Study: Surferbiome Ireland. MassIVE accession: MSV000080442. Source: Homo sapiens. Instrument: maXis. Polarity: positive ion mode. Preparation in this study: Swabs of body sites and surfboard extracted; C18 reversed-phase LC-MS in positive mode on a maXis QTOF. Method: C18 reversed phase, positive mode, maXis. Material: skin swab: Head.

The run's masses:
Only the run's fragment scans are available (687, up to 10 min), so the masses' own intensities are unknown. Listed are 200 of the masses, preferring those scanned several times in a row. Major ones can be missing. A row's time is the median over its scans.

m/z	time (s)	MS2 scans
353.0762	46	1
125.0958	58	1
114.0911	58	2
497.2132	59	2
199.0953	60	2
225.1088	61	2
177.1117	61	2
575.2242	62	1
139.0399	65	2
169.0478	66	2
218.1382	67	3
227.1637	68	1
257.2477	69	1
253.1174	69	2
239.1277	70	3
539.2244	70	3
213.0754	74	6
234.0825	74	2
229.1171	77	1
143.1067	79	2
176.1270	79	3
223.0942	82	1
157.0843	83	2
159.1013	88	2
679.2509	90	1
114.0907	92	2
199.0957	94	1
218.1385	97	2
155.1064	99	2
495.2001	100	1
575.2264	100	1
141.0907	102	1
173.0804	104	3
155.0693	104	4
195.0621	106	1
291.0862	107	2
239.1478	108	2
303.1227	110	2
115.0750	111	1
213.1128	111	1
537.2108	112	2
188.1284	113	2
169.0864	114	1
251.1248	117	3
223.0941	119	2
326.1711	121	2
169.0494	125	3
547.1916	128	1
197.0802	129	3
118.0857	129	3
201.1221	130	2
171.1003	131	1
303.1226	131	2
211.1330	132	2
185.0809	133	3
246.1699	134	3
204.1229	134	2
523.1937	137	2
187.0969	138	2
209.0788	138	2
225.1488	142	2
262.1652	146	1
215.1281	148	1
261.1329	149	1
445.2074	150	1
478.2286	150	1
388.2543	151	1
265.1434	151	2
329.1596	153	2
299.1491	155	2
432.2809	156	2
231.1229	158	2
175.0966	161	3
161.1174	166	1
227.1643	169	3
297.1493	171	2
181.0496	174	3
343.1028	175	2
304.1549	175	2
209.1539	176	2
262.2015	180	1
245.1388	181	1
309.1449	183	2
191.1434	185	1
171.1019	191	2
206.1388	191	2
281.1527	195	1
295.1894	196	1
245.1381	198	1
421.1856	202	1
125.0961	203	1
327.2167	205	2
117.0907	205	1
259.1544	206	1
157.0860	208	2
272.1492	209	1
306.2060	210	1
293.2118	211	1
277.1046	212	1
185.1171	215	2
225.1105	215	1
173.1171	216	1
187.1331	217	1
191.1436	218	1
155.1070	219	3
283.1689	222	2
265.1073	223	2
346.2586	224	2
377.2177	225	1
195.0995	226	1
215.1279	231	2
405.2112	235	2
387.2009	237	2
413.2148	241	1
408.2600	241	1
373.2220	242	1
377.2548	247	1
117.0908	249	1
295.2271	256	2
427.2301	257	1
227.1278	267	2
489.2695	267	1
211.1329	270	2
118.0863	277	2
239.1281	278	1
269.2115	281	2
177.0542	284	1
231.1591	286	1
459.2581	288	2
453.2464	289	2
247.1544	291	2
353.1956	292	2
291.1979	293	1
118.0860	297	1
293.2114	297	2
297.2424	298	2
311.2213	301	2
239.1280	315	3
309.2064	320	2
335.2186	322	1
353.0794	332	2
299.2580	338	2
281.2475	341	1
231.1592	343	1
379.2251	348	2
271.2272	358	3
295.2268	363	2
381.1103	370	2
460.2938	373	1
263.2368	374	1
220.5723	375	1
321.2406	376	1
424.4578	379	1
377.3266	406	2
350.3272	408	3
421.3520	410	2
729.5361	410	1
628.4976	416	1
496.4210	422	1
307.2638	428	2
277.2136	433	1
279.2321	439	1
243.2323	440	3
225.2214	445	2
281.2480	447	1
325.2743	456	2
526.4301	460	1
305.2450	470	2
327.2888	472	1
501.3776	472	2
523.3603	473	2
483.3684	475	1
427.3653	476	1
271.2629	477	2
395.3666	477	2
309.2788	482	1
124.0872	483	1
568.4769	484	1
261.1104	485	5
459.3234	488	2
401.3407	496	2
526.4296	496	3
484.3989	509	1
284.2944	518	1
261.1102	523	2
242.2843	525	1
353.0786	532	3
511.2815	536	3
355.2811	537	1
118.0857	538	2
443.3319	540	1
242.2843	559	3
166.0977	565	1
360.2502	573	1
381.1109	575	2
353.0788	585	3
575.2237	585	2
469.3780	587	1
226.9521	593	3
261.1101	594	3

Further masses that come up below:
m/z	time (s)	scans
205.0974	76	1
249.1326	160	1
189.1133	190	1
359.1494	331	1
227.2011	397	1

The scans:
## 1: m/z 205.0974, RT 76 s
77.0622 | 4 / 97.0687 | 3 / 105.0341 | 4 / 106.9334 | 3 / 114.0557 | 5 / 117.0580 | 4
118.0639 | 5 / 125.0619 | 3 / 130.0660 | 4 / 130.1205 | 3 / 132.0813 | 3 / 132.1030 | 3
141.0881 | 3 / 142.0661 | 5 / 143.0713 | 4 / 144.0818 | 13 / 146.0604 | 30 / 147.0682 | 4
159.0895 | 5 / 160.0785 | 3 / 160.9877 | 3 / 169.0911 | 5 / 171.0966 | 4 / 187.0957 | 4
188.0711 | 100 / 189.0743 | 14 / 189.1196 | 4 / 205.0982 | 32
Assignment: C11H12N2O2, [M+H]+: Tryptophan or an isomer (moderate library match). NC(Cc1c[nH]c2ccccc12)C(=O)O Alternative with the same formula: O=C(O)CNCc1c[nH]c2ccccc12. Belongs to Organoheterocyclic compounds > Indoles and derivatives.
Peaks: m/z 144.0818 C10H10N+ loss of CH3NO2; m/z 146.0604 C9H8NO+ loss of C2H5NO; m/z 188.0711 C11H10NO2+ loss of NH3; m/z 205.0982 C11H13N2O2+ (precursor)

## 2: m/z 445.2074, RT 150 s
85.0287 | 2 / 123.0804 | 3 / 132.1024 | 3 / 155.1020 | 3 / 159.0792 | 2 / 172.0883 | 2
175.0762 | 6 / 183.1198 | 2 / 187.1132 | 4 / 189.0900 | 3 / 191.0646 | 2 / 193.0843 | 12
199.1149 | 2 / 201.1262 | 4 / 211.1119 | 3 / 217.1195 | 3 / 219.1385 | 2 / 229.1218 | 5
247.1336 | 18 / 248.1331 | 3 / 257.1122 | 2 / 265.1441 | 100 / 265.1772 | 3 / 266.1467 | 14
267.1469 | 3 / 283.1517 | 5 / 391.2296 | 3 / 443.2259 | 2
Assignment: [M+H]+ of C21H32O10; a weak lead is dihydrophaseic acid 4-O-glucoside, CC(C=CC1(O)C2(C)COC1(C)CC(OC1OC(CO)C(O)C(O)C1O)C2)=CC(=O)O or something close to it. (p = 0.69). Likely class: Prenol lipids.
Peaks: m/z 175.0762 C11H11O2+; m/z 229.1218 C15H17O2+; m/z 247.1336 C15H19O3+; m/z 265.1441 C15H21O4+

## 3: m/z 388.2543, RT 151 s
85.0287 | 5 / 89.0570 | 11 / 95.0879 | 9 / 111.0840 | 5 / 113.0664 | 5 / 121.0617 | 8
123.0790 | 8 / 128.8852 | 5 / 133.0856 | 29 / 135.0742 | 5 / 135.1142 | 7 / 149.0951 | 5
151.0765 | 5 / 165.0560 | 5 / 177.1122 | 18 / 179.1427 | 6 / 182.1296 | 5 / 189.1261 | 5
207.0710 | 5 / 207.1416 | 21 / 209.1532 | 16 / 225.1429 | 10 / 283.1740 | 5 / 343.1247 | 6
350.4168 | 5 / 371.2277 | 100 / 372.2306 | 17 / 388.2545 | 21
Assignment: Likely Octaethylene glycol, OCCOCCOCCOCCOCCOCCOCCOCCO (C16H34O9, [M+NH4]+). (p = 0.82). Likely class: Organooxygen compounds. A better scan would help confirm this.
Structure candidates for C16H34O9 [M+NH4]+, most likely first: 82% Octaethylene glycol, OCCOCCOCCOCCOCCOCCOCCOCCO; 18% not listed
Peaks: m/z 85.0287 C4H5O2+; m/z 133.0856 C6H13O3+ (*CCOCCOCCO); m/z 149.0951 C10H13O+; m/z 177.1122 C8H17O4+ (*CCOCCOCCOCCO); m/z 179.1427 C12H19O+; m/z 209.1532 C13H21O2+; m/z 283.1740 C12H27O7+ (*OCCOCCOCCOCCOCCOCCO); m/z 371.2277 C16H35O9+ loss of NH3; m/z 388.2545 C16H38NO9+ (precursor)

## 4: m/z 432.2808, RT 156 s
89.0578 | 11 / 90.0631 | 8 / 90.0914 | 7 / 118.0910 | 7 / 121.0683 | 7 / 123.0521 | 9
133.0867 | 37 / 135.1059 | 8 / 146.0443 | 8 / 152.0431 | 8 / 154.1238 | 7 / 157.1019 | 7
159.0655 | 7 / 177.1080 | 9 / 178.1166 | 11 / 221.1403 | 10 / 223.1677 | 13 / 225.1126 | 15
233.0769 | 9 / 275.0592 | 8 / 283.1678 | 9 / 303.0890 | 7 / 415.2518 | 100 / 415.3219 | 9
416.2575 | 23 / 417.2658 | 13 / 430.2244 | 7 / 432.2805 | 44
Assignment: Likely Nonaethylene glycol, OCCOCCOCCOCCOCCOCCOCCOCCOCCO (C18H38O10, [M+NH4]+). (p = 0.79). Likely class: Organooxygen compounds. A better scan would help confirm this.
Structure candidates for C18H38O10 [M+NH4]+, most likely first: 79% Nonaethylene glycol, OCCOCCOCCOCCOCCOCCOCCOCCOCCO; 21% not listed
Peaks: m/z 133.0867 C6H13O3+ (*CCOCCOCCO); m/z 157.1019 C12H13+; m/z 159.0655 C7H11O4+; m/z 225.1126 C12H17O4+; m/z 415.2518 C18H39O10+ loss of NH3; m/z 432.2805 C18H42NO10+ (precursor)

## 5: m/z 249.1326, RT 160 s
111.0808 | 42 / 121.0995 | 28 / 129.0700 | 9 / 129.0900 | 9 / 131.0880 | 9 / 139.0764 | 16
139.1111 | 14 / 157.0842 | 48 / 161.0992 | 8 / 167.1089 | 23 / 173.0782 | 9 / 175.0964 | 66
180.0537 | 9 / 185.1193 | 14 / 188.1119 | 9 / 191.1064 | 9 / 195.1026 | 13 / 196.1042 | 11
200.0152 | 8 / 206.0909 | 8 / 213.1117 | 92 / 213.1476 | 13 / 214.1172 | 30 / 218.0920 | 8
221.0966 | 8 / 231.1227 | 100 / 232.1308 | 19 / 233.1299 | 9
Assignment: A weak lead: MG 8:1;O2, C11H20O6, [M+H]+. (p = 0.51).
Peaks: m/z 111.0808 C7H11O+; m/z 129.0700 C10H9+; m/z 129.0900 C7H13O2+; m/z 139.0764 C8H11O2+; m/z 139.1111 C9H15O+; m/z 175.0964 C8H15O4+ loss of C3H6O2; m/z 195.1026 C11H15O3+ loss of 3 H2O; m/z 213.1117 C11H17O4+ loss of 2 H2O; m/z 231.1227 C11H19O5+ loss of H2O

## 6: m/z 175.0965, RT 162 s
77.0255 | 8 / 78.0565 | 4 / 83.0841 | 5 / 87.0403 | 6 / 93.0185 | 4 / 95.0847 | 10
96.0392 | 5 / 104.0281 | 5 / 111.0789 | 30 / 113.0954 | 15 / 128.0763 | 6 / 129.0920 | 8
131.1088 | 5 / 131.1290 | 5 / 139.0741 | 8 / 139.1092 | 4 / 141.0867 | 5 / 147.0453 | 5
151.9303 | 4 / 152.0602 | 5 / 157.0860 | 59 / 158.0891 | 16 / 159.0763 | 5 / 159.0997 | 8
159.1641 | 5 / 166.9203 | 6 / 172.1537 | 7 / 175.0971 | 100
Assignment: Likely formula C8H14O4 ([M+H]+, ion C8H15O4+).

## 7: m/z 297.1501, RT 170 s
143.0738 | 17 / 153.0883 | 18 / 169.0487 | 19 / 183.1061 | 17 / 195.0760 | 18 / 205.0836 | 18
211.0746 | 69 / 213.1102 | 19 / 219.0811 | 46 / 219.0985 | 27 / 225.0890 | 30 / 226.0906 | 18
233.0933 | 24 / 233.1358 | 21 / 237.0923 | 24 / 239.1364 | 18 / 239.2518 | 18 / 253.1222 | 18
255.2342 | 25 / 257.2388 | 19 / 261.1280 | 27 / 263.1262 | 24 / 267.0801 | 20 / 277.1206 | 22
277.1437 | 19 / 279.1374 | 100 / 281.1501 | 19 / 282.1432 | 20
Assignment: Likely formula C19H20O3 ([M+H]+, ion C19H21O3+). Much of the strong signal is not assigned to this ion.

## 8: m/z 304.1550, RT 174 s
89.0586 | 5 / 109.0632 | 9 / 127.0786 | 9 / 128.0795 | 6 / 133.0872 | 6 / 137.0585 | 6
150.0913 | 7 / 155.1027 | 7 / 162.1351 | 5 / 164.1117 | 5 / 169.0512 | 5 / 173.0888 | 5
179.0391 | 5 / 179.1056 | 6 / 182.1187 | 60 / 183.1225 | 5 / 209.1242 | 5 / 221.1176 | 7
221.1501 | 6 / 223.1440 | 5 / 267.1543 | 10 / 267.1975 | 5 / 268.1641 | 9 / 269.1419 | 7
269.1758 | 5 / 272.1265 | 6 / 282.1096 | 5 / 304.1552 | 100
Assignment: Tentatively Cocaine, COC(=O)C1C(OC(=O)c2ccccc2)CC2CCC1N2C (C17H21NO4, [M+H]+). (p = 0.56).
Structure candidates for C17H21NO4 [M+H]+, most likely first: 56% Cocaine, COC(=O)C1C(OC(=O)c2ccccc2)CC2CCC1N2C; 26% CCOC(=O)C1C2CCC(CC1OC(=O)c1ccccc1)N2; 18% not listed
Peaks: m/z 150.0913 C9H12NO+; m/z 179.1056 C11H15O2+; m/z 182.1187 C10H16NO2+; m/z 221.1176 C13H17O3+ loss of C4H5NO; m/z 269.1419 C17H19NO2+•; m/z 272.1265 C16H18NO3+ loss of CH4O; m/z 304.1552 C17H22NO4+ (precursor)

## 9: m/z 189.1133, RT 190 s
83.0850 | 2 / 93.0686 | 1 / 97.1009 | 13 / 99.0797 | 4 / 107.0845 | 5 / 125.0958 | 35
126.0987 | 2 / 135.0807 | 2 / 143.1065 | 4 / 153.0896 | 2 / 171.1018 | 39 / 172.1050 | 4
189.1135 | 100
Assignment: [M+H]+ of Azelaic acid (C9H16O4); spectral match. O=C(O)CCCCCCCC(=O)O. Belongs to Lipids and lipid-like molecules / Fatty Acyls.
Peaks: m/z 83.0850 C6H11+; m/z 97.1009 C7H13+ loss of C2H4O4; m/z 125.0958 C8H13O+ loss of CH2O2 + H2O; m/z 135.0807 C9H11O+ loss of 3 H2O; m/z 143.1065 C8H15O2+ loss of CH2O2; m/z 171.1018 C9H15O3+ loss of H2O; m/z 189.1135 C9H17O4+ (precursor)

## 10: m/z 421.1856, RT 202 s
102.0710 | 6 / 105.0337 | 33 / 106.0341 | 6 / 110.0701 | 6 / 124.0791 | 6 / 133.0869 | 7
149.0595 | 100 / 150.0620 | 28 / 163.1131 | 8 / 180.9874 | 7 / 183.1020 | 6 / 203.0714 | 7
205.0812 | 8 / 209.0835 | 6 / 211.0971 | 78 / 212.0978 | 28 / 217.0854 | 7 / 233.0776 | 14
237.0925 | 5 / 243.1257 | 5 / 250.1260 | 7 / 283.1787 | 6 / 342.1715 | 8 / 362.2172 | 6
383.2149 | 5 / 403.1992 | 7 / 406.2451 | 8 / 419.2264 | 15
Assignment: Tentatively 2-(2-Hydroxyethoxy)ethyl benzoate, O=C(OCCOCCO)c1ccccc1 (C11H14O4, [2M+H]+). This ion alone may not settle the call. (p = 0.53).
Peaks: m/z 105.0337 C7H5O+; m/z 133.0869 C6H13O3+; m/z 149.0595 C9H9O2+; m/z 183.1020 C10H15O3+; m/z 203.0714 C12H11O3+; m/z 211.0971 C11H15O4+; m/z 217.0854 C13H13O3+

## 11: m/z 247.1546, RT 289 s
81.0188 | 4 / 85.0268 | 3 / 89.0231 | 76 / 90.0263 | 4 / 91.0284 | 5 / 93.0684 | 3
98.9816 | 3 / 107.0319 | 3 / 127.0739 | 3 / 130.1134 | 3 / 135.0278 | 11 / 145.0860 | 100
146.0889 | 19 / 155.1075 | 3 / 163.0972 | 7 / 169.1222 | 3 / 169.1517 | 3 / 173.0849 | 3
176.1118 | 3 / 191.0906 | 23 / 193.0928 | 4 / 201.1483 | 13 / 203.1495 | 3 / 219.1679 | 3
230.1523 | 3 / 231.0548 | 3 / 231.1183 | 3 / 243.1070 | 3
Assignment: Likely formula C12H22O5 ([M+H]+, ion C12H23O5+). (p = 0.96).
Structure candidates for C12H22O5 [M+H]+, most likely first: 19% dibutyl (s)-malate, CCCCOC(=O)CC(O)C(=O)OCCCC; 6% butyl 2-(2-butoxy-2-oxoethoxy)acetate, CCCCOC(=O)COCC(=O)OCCCC; 75% not listed
Peaks: m/z 89.0231 C3H5O3+; m/z 135.0278 C4H7O5+; m/z 145.0860 C7H13O3+; m/z 163.0972 C7H15O4+ loss of C5H8O; m/z 191.0906 C8H15O5+ loss of C4H8; m/z 201.1483 C11H21O3+ loss of CH2O2

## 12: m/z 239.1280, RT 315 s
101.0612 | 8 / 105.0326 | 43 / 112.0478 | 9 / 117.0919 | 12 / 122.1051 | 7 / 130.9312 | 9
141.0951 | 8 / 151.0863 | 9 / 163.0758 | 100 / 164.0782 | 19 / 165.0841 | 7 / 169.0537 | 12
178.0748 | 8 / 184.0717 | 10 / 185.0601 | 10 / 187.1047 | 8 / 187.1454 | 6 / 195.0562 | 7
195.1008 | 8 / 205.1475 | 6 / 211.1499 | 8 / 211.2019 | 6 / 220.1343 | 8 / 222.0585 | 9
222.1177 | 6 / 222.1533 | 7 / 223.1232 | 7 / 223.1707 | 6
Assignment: Likely formula C13H18O4 ([M+H]+, ion C13H19O4+). (p = 0.95). Likely class: Benzene and substituted derivatives.
Structure candidates for C13H18O4 [M+H]+, most likely first: 32% 1-(2-hydroxypropoxy)propan-2-yl benzoate, CC(O)COCC(C)OC(=O)c1ccccc1; 7% 1-(1-hydroxypropan-2-yloxy)propan-2-yl benzoate, CC(CO)OCC(C)OC(=O)c1ccccc1; 61% not listed
Peaks: m/z 105.0326 C7H5O+; m/z 117.0919 C6H13O2+; m/z 163.0758 C10H11O2+ loss of C3H8O2; m/z 195.1008 C11H15O3+ loss of C2H4O

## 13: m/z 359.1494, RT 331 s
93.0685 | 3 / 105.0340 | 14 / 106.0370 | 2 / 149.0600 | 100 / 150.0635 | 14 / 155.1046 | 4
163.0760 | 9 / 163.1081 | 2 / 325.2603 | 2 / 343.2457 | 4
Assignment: [M+H]+ of C20H22O6; a weak lead is Triethylene glycol dibenzoate, O=C(OCCOCCOCCOC(=O)c1ccccc1)c1ccccc1 or something close to it. A better scan would help confirm this. (p = 0.53).
Structure candidates for C20H22O6 [M+H]+, most likely first: 39% Triethylene glycol dibenzoate, O=C(OCCOCCOCCOC(=O)c1ccccc1)c1ccccc1; 61% not listed
Peaks: m/z 105.0340 C7H5O+; m/z 149.0600 C9H9O2+; m/z 163.0760 C10H11O2+

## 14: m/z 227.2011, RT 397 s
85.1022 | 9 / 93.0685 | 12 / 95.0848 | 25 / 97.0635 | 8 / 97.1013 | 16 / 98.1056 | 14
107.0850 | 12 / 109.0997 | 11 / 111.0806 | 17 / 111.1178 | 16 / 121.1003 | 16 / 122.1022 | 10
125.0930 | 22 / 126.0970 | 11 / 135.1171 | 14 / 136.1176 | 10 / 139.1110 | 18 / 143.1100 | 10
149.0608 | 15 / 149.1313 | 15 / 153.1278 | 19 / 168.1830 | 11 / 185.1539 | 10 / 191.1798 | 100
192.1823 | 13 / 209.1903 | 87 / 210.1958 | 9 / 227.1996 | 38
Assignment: [M+H]+ of C14H26O2; a weak lead is delta-Tetradecalactone, CCCCCCCCCC1CCCC(=O)O1 or something close to it. (p = 0.51).
Structure candidates for C14H26O2 [M+H]+, most likely first: 36% delta-Tetradecalactone, CCCCCCCCCC1CCCC(=O)O1; 7% gamma-Tetradecalactone, CCCCCCCCCCC1CCC(=O)O1; 4% 8-heptyloxocan-2-one, CCCCCCCC1CCCCCC(=O)O1; 53% not listed
Peaks: m/z 85.1022 C6H13+; m/z 95.0848 C7H11+; m/z 97.1013 C7H13+; m/z 107.0850 C8H11+; m/z 111.0806 C7H11O+; m/z 111.1178 C8H15+; m/z 121.1003 C9H13+; m/z 139.1110 C9H15O+ loss of C5H12O; m/z 153.1278 C10H17O+ loss of C4H10O; m/z 185.1539 C11H21O2+ loss of C3H6; m/z 191.1798 C14H23+ loss of 2 H2O; m/z 209.1903 C14H25O+ loss of H2O; m/z 227.1996 C14H27O2+ (precursor)

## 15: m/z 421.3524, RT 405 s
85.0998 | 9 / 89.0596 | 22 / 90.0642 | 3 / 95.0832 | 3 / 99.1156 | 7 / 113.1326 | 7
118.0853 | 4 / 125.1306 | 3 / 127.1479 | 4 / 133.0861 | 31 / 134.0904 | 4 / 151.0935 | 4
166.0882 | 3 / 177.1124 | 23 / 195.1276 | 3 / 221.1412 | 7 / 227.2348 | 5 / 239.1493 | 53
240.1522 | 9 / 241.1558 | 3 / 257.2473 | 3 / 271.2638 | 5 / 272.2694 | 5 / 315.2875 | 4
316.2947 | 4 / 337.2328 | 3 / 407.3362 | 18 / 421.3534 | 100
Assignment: Likely formula C23H48O6 ([M+H]+, ion C23H49O6+). (p = 0.92). Likely class: Organooxygen compounds.
Structure candidates for C23H48O6 [M+H]+, most likely first: 46% 2-[2-[2-[2-(2-tridecoxyethoxy)ethoxy]ethoxy]ethoxy]ethanol, CCCCCCCCCCCCCOCCOCCOCCOCCOCCO; 4% CC(C)CC(C)CC(C)CC(C)COCCOCCOCCOCCOCCO; 3% CC(C)CC(C)CCCC(C)CCOCCOCCOCCOCCOCCO; 47% not listed
Peaks: m/z 113.1326 C8H17+; m/z 127.1479 C9H19+; m/z 239.1493 C10H23O6+; m/z 257.2473 C16H33O2+; m/z 271.2638 C17H35O2+; m/z 315.2875 C19H39O3+; m/z 407.3362 C22H47O6+ loss of CH2; m/z 421.3534 C23H49O6+ (precursor)

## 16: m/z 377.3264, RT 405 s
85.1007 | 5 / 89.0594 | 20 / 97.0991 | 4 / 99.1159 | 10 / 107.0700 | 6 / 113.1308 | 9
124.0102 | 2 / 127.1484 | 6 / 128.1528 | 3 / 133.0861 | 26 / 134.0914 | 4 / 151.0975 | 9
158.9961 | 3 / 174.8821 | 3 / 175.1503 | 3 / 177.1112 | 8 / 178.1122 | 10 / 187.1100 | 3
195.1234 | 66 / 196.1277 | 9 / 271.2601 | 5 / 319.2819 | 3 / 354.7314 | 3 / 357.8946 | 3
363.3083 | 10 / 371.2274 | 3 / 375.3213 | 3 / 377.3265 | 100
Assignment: Likely formula C21H44O5 ([M+H]+, ion C21H45O5+). (p = 0.93). Likely class: Organooxygen compounds.
Structure candidates for C21H44O5 [M+H]+, most likely first: 43% 2-[2-[2-(2-tridecoxyethoxy)ethoxy]ethoxy]ethanol, CCCCCCCCCCCCCOCCOCCOCCOCCO; 5% 2-[2-[2-[2-(11-methyldodecoxy)ethoxy]ethoxy]ethoxy]ethanol, CC(C)CCCCCCCCCCOCCOCCOCCOCCO; 52% not listed
Peaks: m/z 85.1007 C6H13+; m/z 99.1159 C7H15+; m/z 107.0700 C4H11O3+; m/z 127.1484 C9H19+; m/z 151.0975 C6H15O4+; m/z 195.1234 C8H19O5+; m/z 363.3083 C20H43O5+ loss of CH2

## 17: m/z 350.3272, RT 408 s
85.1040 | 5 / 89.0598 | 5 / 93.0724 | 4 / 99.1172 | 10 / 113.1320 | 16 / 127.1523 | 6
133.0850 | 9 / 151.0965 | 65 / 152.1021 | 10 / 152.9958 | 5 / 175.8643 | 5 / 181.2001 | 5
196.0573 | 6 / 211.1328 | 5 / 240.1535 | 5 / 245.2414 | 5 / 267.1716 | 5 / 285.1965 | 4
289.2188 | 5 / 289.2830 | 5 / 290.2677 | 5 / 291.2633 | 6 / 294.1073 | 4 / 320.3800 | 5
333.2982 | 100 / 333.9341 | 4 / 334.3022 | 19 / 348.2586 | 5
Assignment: [M+NH4]+ of C19H40O4; a weak lead is 2-[2-(2-tridecoxyethoxy)ethoxy]ethanol, CCCCCCCCCCCCCOCCOCCOCCO or something close to it. (p = 0.69).
Peaks: m/z 99.1172 C7H15+; m/z 113.1320 C8H17+; m/z 151.0965 C6H15O4+; m/z 290.2677 C16H36NO3+ loss of C3H8O; m/z 333.2982 C19H41O4+ loss of NH3

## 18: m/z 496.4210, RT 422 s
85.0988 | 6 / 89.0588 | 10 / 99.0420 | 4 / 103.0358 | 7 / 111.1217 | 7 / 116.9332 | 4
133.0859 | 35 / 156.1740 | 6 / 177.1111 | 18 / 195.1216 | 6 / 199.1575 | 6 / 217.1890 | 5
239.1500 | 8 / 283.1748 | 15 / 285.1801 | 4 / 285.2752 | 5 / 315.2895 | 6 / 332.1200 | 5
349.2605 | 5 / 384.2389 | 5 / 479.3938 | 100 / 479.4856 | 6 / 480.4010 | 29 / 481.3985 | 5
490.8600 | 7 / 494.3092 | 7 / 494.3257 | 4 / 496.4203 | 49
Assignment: [M+NH4]+ of C26H54O7; a weak lead is 3,6,9,12,15,18-Hexaoxadotriacontan-1-ol, CCCCCCCCCCCCCCOCCOCCOCCOCCOCCOCCO or something close to it. (p = 0.69).
Peaks: m/z 156.1740 C10H22N+; m/z 195.1216 C8H19O5+; m/z 239.1500 C10H23O6+; m/z 283.1748 C12H27O7+; m/z 479.3938 C26H55O7+ loss of NH3; m/z 496.4203 C26H58NO7+ (precursor)

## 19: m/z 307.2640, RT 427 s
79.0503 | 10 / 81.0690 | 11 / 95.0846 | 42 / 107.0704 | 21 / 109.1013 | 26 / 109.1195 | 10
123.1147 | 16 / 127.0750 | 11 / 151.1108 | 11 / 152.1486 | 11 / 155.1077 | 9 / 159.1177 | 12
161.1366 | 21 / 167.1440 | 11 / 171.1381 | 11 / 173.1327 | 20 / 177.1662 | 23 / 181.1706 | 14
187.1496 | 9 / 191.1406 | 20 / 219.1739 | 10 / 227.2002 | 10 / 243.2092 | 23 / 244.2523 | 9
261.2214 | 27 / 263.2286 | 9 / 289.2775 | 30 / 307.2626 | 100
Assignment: A weak lead: FA 18:3 ethyl ester, C20H34O2, [M+H]+.

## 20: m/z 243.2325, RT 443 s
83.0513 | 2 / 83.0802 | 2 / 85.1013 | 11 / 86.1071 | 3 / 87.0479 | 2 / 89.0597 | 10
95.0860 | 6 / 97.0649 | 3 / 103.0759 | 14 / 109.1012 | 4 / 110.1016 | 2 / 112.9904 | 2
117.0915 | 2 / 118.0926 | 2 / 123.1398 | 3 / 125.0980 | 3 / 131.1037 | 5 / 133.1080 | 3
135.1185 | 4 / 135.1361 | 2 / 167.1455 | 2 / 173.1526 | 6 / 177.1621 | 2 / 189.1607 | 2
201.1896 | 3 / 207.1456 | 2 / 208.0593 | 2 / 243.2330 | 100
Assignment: Likely formula C15H30O2 ([M+H]+, ion C15H31O2+).

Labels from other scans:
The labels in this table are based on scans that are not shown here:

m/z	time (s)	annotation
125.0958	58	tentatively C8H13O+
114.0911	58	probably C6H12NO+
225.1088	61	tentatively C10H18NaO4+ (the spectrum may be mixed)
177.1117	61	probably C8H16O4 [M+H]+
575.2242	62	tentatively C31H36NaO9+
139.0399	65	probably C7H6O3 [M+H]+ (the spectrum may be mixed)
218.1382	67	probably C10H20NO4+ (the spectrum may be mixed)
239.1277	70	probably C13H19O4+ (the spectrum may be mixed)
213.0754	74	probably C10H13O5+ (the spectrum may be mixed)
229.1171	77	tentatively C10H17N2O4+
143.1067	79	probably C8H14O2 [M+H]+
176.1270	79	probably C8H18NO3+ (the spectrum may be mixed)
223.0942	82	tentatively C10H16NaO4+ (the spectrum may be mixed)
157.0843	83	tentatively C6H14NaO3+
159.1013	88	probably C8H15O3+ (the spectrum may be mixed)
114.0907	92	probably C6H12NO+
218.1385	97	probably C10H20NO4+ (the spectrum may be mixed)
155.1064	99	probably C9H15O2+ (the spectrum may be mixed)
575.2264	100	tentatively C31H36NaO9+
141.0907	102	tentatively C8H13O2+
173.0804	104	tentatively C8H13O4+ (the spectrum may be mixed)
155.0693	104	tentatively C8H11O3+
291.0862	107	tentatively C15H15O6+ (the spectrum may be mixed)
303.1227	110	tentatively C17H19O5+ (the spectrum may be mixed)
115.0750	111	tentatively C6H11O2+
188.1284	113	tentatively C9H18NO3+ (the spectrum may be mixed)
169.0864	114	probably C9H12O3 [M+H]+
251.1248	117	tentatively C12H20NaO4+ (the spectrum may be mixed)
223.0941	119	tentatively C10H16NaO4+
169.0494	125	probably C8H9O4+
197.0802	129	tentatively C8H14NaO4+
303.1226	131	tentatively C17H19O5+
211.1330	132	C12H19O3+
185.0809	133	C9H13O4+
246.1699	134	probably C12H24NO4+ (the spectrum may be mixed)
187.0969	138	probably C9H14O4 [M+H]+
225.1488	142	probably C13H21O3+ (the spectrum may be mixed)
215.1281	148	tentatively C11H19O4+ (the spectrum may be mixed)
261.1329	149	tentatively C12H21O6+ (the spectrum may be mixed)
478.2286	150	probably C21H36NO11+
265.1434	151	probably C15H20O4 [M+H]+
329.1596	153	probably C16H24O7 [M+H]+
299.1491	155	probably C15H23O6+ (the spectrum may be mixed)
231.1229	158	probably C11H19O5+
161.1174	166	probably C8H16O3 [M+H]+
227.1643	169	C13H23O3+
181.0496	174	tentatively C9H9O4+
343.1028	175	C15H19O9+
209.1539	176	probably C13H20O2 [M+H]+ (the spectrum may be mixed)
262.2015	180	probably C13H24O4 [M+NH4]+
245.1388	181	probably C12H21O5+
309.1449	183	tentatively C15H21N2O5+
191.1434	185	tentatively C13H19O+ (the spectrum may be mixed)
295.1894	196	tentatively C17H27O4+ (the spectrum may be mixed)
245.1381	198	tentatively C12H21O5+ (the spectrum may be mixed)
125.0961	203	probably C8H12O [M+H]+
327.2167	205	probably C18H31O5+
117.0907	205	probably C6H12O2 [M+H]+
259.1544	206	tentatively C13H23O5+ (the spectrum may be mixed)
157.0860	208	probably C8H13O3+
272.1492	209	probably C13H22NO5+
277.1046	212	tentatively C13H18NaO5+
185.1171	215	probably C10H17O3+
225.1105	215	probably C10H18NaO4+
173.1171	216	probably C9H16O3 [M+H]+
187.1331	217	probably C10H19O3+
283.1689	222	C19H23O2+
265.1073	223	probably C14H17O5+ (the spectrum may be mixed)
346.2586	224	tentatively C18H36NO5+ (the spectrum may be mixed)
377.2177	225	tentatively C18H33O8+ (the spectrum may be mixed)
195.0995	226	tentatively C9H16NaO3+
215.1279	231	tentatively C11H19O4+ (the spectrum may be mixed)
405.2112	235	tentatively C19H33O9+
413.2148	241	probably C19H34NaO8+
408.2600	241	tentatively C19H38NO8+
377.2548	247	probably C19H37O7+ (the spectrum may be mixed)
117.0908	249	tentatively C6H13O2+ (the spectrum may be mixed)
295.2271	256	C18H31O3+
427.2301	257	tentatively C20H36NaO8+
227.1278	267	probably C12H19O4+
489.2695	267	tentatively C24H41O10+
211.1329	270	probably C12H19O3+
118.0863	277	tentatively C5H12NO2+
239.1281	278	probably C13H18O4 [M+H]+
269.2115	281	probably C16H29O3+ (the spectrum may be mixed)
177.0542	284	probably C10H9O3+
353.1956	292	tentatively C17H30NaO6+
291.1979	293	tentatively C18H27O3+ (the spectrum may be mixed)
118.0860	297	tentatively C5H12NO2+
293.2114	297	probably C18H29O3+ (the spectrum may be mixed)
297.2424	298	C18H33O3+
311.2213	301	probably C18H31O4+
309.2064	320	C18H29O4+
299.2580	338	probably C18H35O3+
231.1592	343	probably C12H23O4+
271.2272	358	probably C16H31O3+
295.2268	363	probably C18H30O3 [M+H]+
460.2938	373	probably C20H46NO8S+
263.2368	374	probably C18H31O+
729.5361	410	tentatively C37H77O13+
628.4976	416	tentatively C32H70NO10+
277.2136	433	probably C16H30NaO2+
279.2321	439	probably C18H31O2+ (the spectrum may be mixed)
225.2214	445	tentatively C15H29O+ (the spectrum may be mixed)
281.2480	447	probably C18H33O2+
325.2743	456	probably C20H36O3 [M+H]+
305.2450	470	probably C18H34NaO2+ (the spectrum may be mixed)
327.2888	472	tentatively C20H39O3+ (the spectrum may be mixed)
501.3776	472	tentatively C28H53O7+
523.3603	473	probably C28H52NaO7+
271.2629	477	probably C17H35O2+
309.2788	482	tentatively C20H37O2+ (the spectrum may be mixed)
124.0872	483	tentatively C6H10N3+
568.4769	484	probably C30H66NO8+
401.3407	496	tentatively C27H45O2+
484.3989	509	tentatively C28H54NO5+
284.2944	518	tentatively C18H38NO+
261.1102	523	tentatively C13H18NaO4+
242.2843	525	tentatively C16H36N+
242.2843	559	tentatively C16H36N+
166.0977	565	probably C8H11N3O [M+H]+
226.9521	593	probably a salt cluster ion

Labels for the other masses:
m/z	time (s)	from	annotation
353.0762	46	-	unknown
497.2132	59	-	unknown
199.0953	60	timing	probably [M+Na]+ of the molecule that gives 177.1117 (C8H16O4)
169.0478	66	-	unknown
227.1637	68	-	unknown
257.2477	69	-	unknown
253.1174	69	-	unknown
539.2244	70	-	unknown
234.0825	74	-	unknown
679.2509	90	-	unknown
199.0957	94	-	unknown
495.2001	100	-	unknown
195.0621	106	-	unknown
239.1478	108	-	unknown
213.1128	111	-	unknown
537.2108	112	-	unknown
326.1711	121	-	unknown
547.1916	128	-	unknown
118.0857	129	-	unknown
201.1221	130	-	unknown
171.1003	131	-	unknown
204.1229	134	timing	probably [M+NH4]+ of the molecule that gives 187.0969 (C9H14O4)
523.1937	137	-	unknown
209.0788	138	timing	probably [M+Na]+ of the molecule that gives 187.0969 (C9H14O4)
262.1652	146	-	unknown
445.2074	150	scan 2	tentatively dihydrophaseic acid 4-O-glucoside or an isomer, C21H32O10 [M+H]+
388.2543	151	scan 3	likely Octaethylene glycol, C16H34O9 [M+NH4]+, usually a lab contaminant
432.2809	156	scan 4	likely Nonaethylene glycol, C18H38O10 [M+NH4]+, usually a lab contaminant
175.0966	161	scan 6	probably C8H14O4 [M+H]+
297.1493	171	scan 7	probably C19H20O3 [M+H]+ (the spectrum may be mixed)
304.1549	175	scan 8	tentatively Cocaine, C17H21NO4 [M+H]+
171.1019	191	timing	probably [M+H-H2O]+ of the molecule that gives 189.1133 (putatively Azelaic acid)
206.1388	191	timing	probably [M+NH4]+ of the molecule that gives 189.1133 (putatively Azelaic acid)
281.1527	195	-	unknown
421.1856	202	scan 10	tentatively 2-(2-Hydroxyethoxy)ethyl benzoate, C11H14O4 [2M+H]+, usually a lab contaminant
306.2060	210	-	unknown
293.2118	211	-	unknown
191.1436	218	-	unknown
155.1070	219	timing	probably [M+H-H2O]+ of the molecule that gives 173.1171 (C9H16O3)
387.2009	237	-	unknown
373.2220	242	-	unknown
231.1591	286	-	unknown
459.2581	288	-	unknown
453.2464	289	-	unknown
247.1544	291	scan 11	probably C12H22O5 [M+H]+
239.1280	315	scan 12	probably C13H18O4 [M+H]+
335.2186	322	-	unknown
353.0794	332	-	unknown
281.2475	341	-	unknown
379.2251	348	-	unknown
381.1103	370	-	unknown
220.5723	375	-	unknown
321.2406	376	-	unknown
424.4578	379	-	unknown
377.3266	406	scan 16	probably C21H44O5 [M+H]+
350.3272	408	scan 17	tentatively 2-[2-(2-tridecoxyethoxy)ethoxy]ethanol or an isomer, C19H40O4 [M+NH4]+, usually a lab contaminant
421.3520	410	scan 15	probably C23H48O6 [M+H]+
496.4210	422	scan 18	tentatively 3,6,9,12,15,18-Hexaoxadotriacontan-1-ol or an isomer, C26H54O7 [M+NH4]+, usually a lab contaminant
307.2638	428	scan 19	tentatively FA 18:3 ethyl ester, C20H34O2 [M+H]+
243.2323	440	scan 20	probably C15H30O2 [M+H]+
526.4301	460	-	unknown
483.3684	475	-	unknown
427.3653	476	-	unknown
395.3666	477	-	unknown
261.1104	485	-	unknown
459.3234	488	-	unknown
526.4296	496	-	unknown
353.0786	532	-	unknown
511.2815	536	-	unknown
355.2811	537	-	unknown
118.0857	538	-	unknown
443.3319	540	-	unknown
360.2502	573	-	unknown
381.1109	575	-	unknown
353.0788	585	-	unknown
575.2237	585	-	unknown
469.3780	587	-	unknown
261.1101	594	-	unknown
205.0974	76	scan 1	tentatively Tryptophan or an isomer, C11H12N2O2 [M+H]+
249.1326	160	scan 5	tentatively MG 8:1;O2, C11H20O6 [M+H]+
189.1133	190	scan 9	putatively Azelaic acid, C9H16O4 [M+H]+
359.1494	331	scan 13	tentatively Triethylene glycol dibenzoate or an isomer, C20H22O6 [M+H]+, usually a lab contaminant
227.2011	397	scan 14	tentatively delta-Tetradecalactone or an isomer, C14H26O2 [M+H]+

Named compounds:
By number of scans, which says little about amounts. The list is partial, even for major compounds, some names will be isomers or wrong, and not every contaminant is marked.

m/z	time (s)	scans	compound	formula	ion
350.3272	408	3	tentatively 2-[2-(2-tridecoxyethoxy)ethoxy]ethanol or an isomer, usually a lab contaminant	C19H40O4	[M+NH4]+
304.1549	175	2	tentatively Cocaine	C17H21NO4	[M+H]+
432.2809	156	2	likely Nonaethylene glycol, usually a lab contaminant	C18H38O10	[M+NH4]+
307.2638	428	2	tentatively FA 18:3 ethyl ester	C20H34O2	[M+H]+
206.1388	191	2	putatively Azelaic acid	C9H16O4	probably [M+NH4]+
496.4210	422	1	tentatively 3,6,9,12,15,18-Hexaoxadotriacontan-1-ol or an isomer, usually a lab contaminant	C26H54O7	[M+NH4]+
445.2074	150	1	tentatively dihydrophaseic acid 4-O-glucoside or an isomer	C21H32O10	[M+H]+
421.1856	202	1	tentatively 2-(2-Hydroxyethoxy)ethyl benzoate, usually a lab contaminant	C11H14O4	[2M+H]+
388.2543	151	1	likely Octaethylene glycol, usually a lab contaminant	C16H34O9	[M+NH4]+
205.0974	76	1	tentatively Tryptophan or an isomer	C11H12N2O2	[M+H]+
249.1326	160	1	tentatively MG 8:1;O2	C11H20O6	[M+H]+
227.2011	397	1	tentatively delta-Tetradecalactone or an isomer	C14H26O2	[M+H]+
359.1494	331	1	tentatively Triethylene glycol dibenzoate or an isomer, usually a lab contaminant	C20H22O6	[M+H]+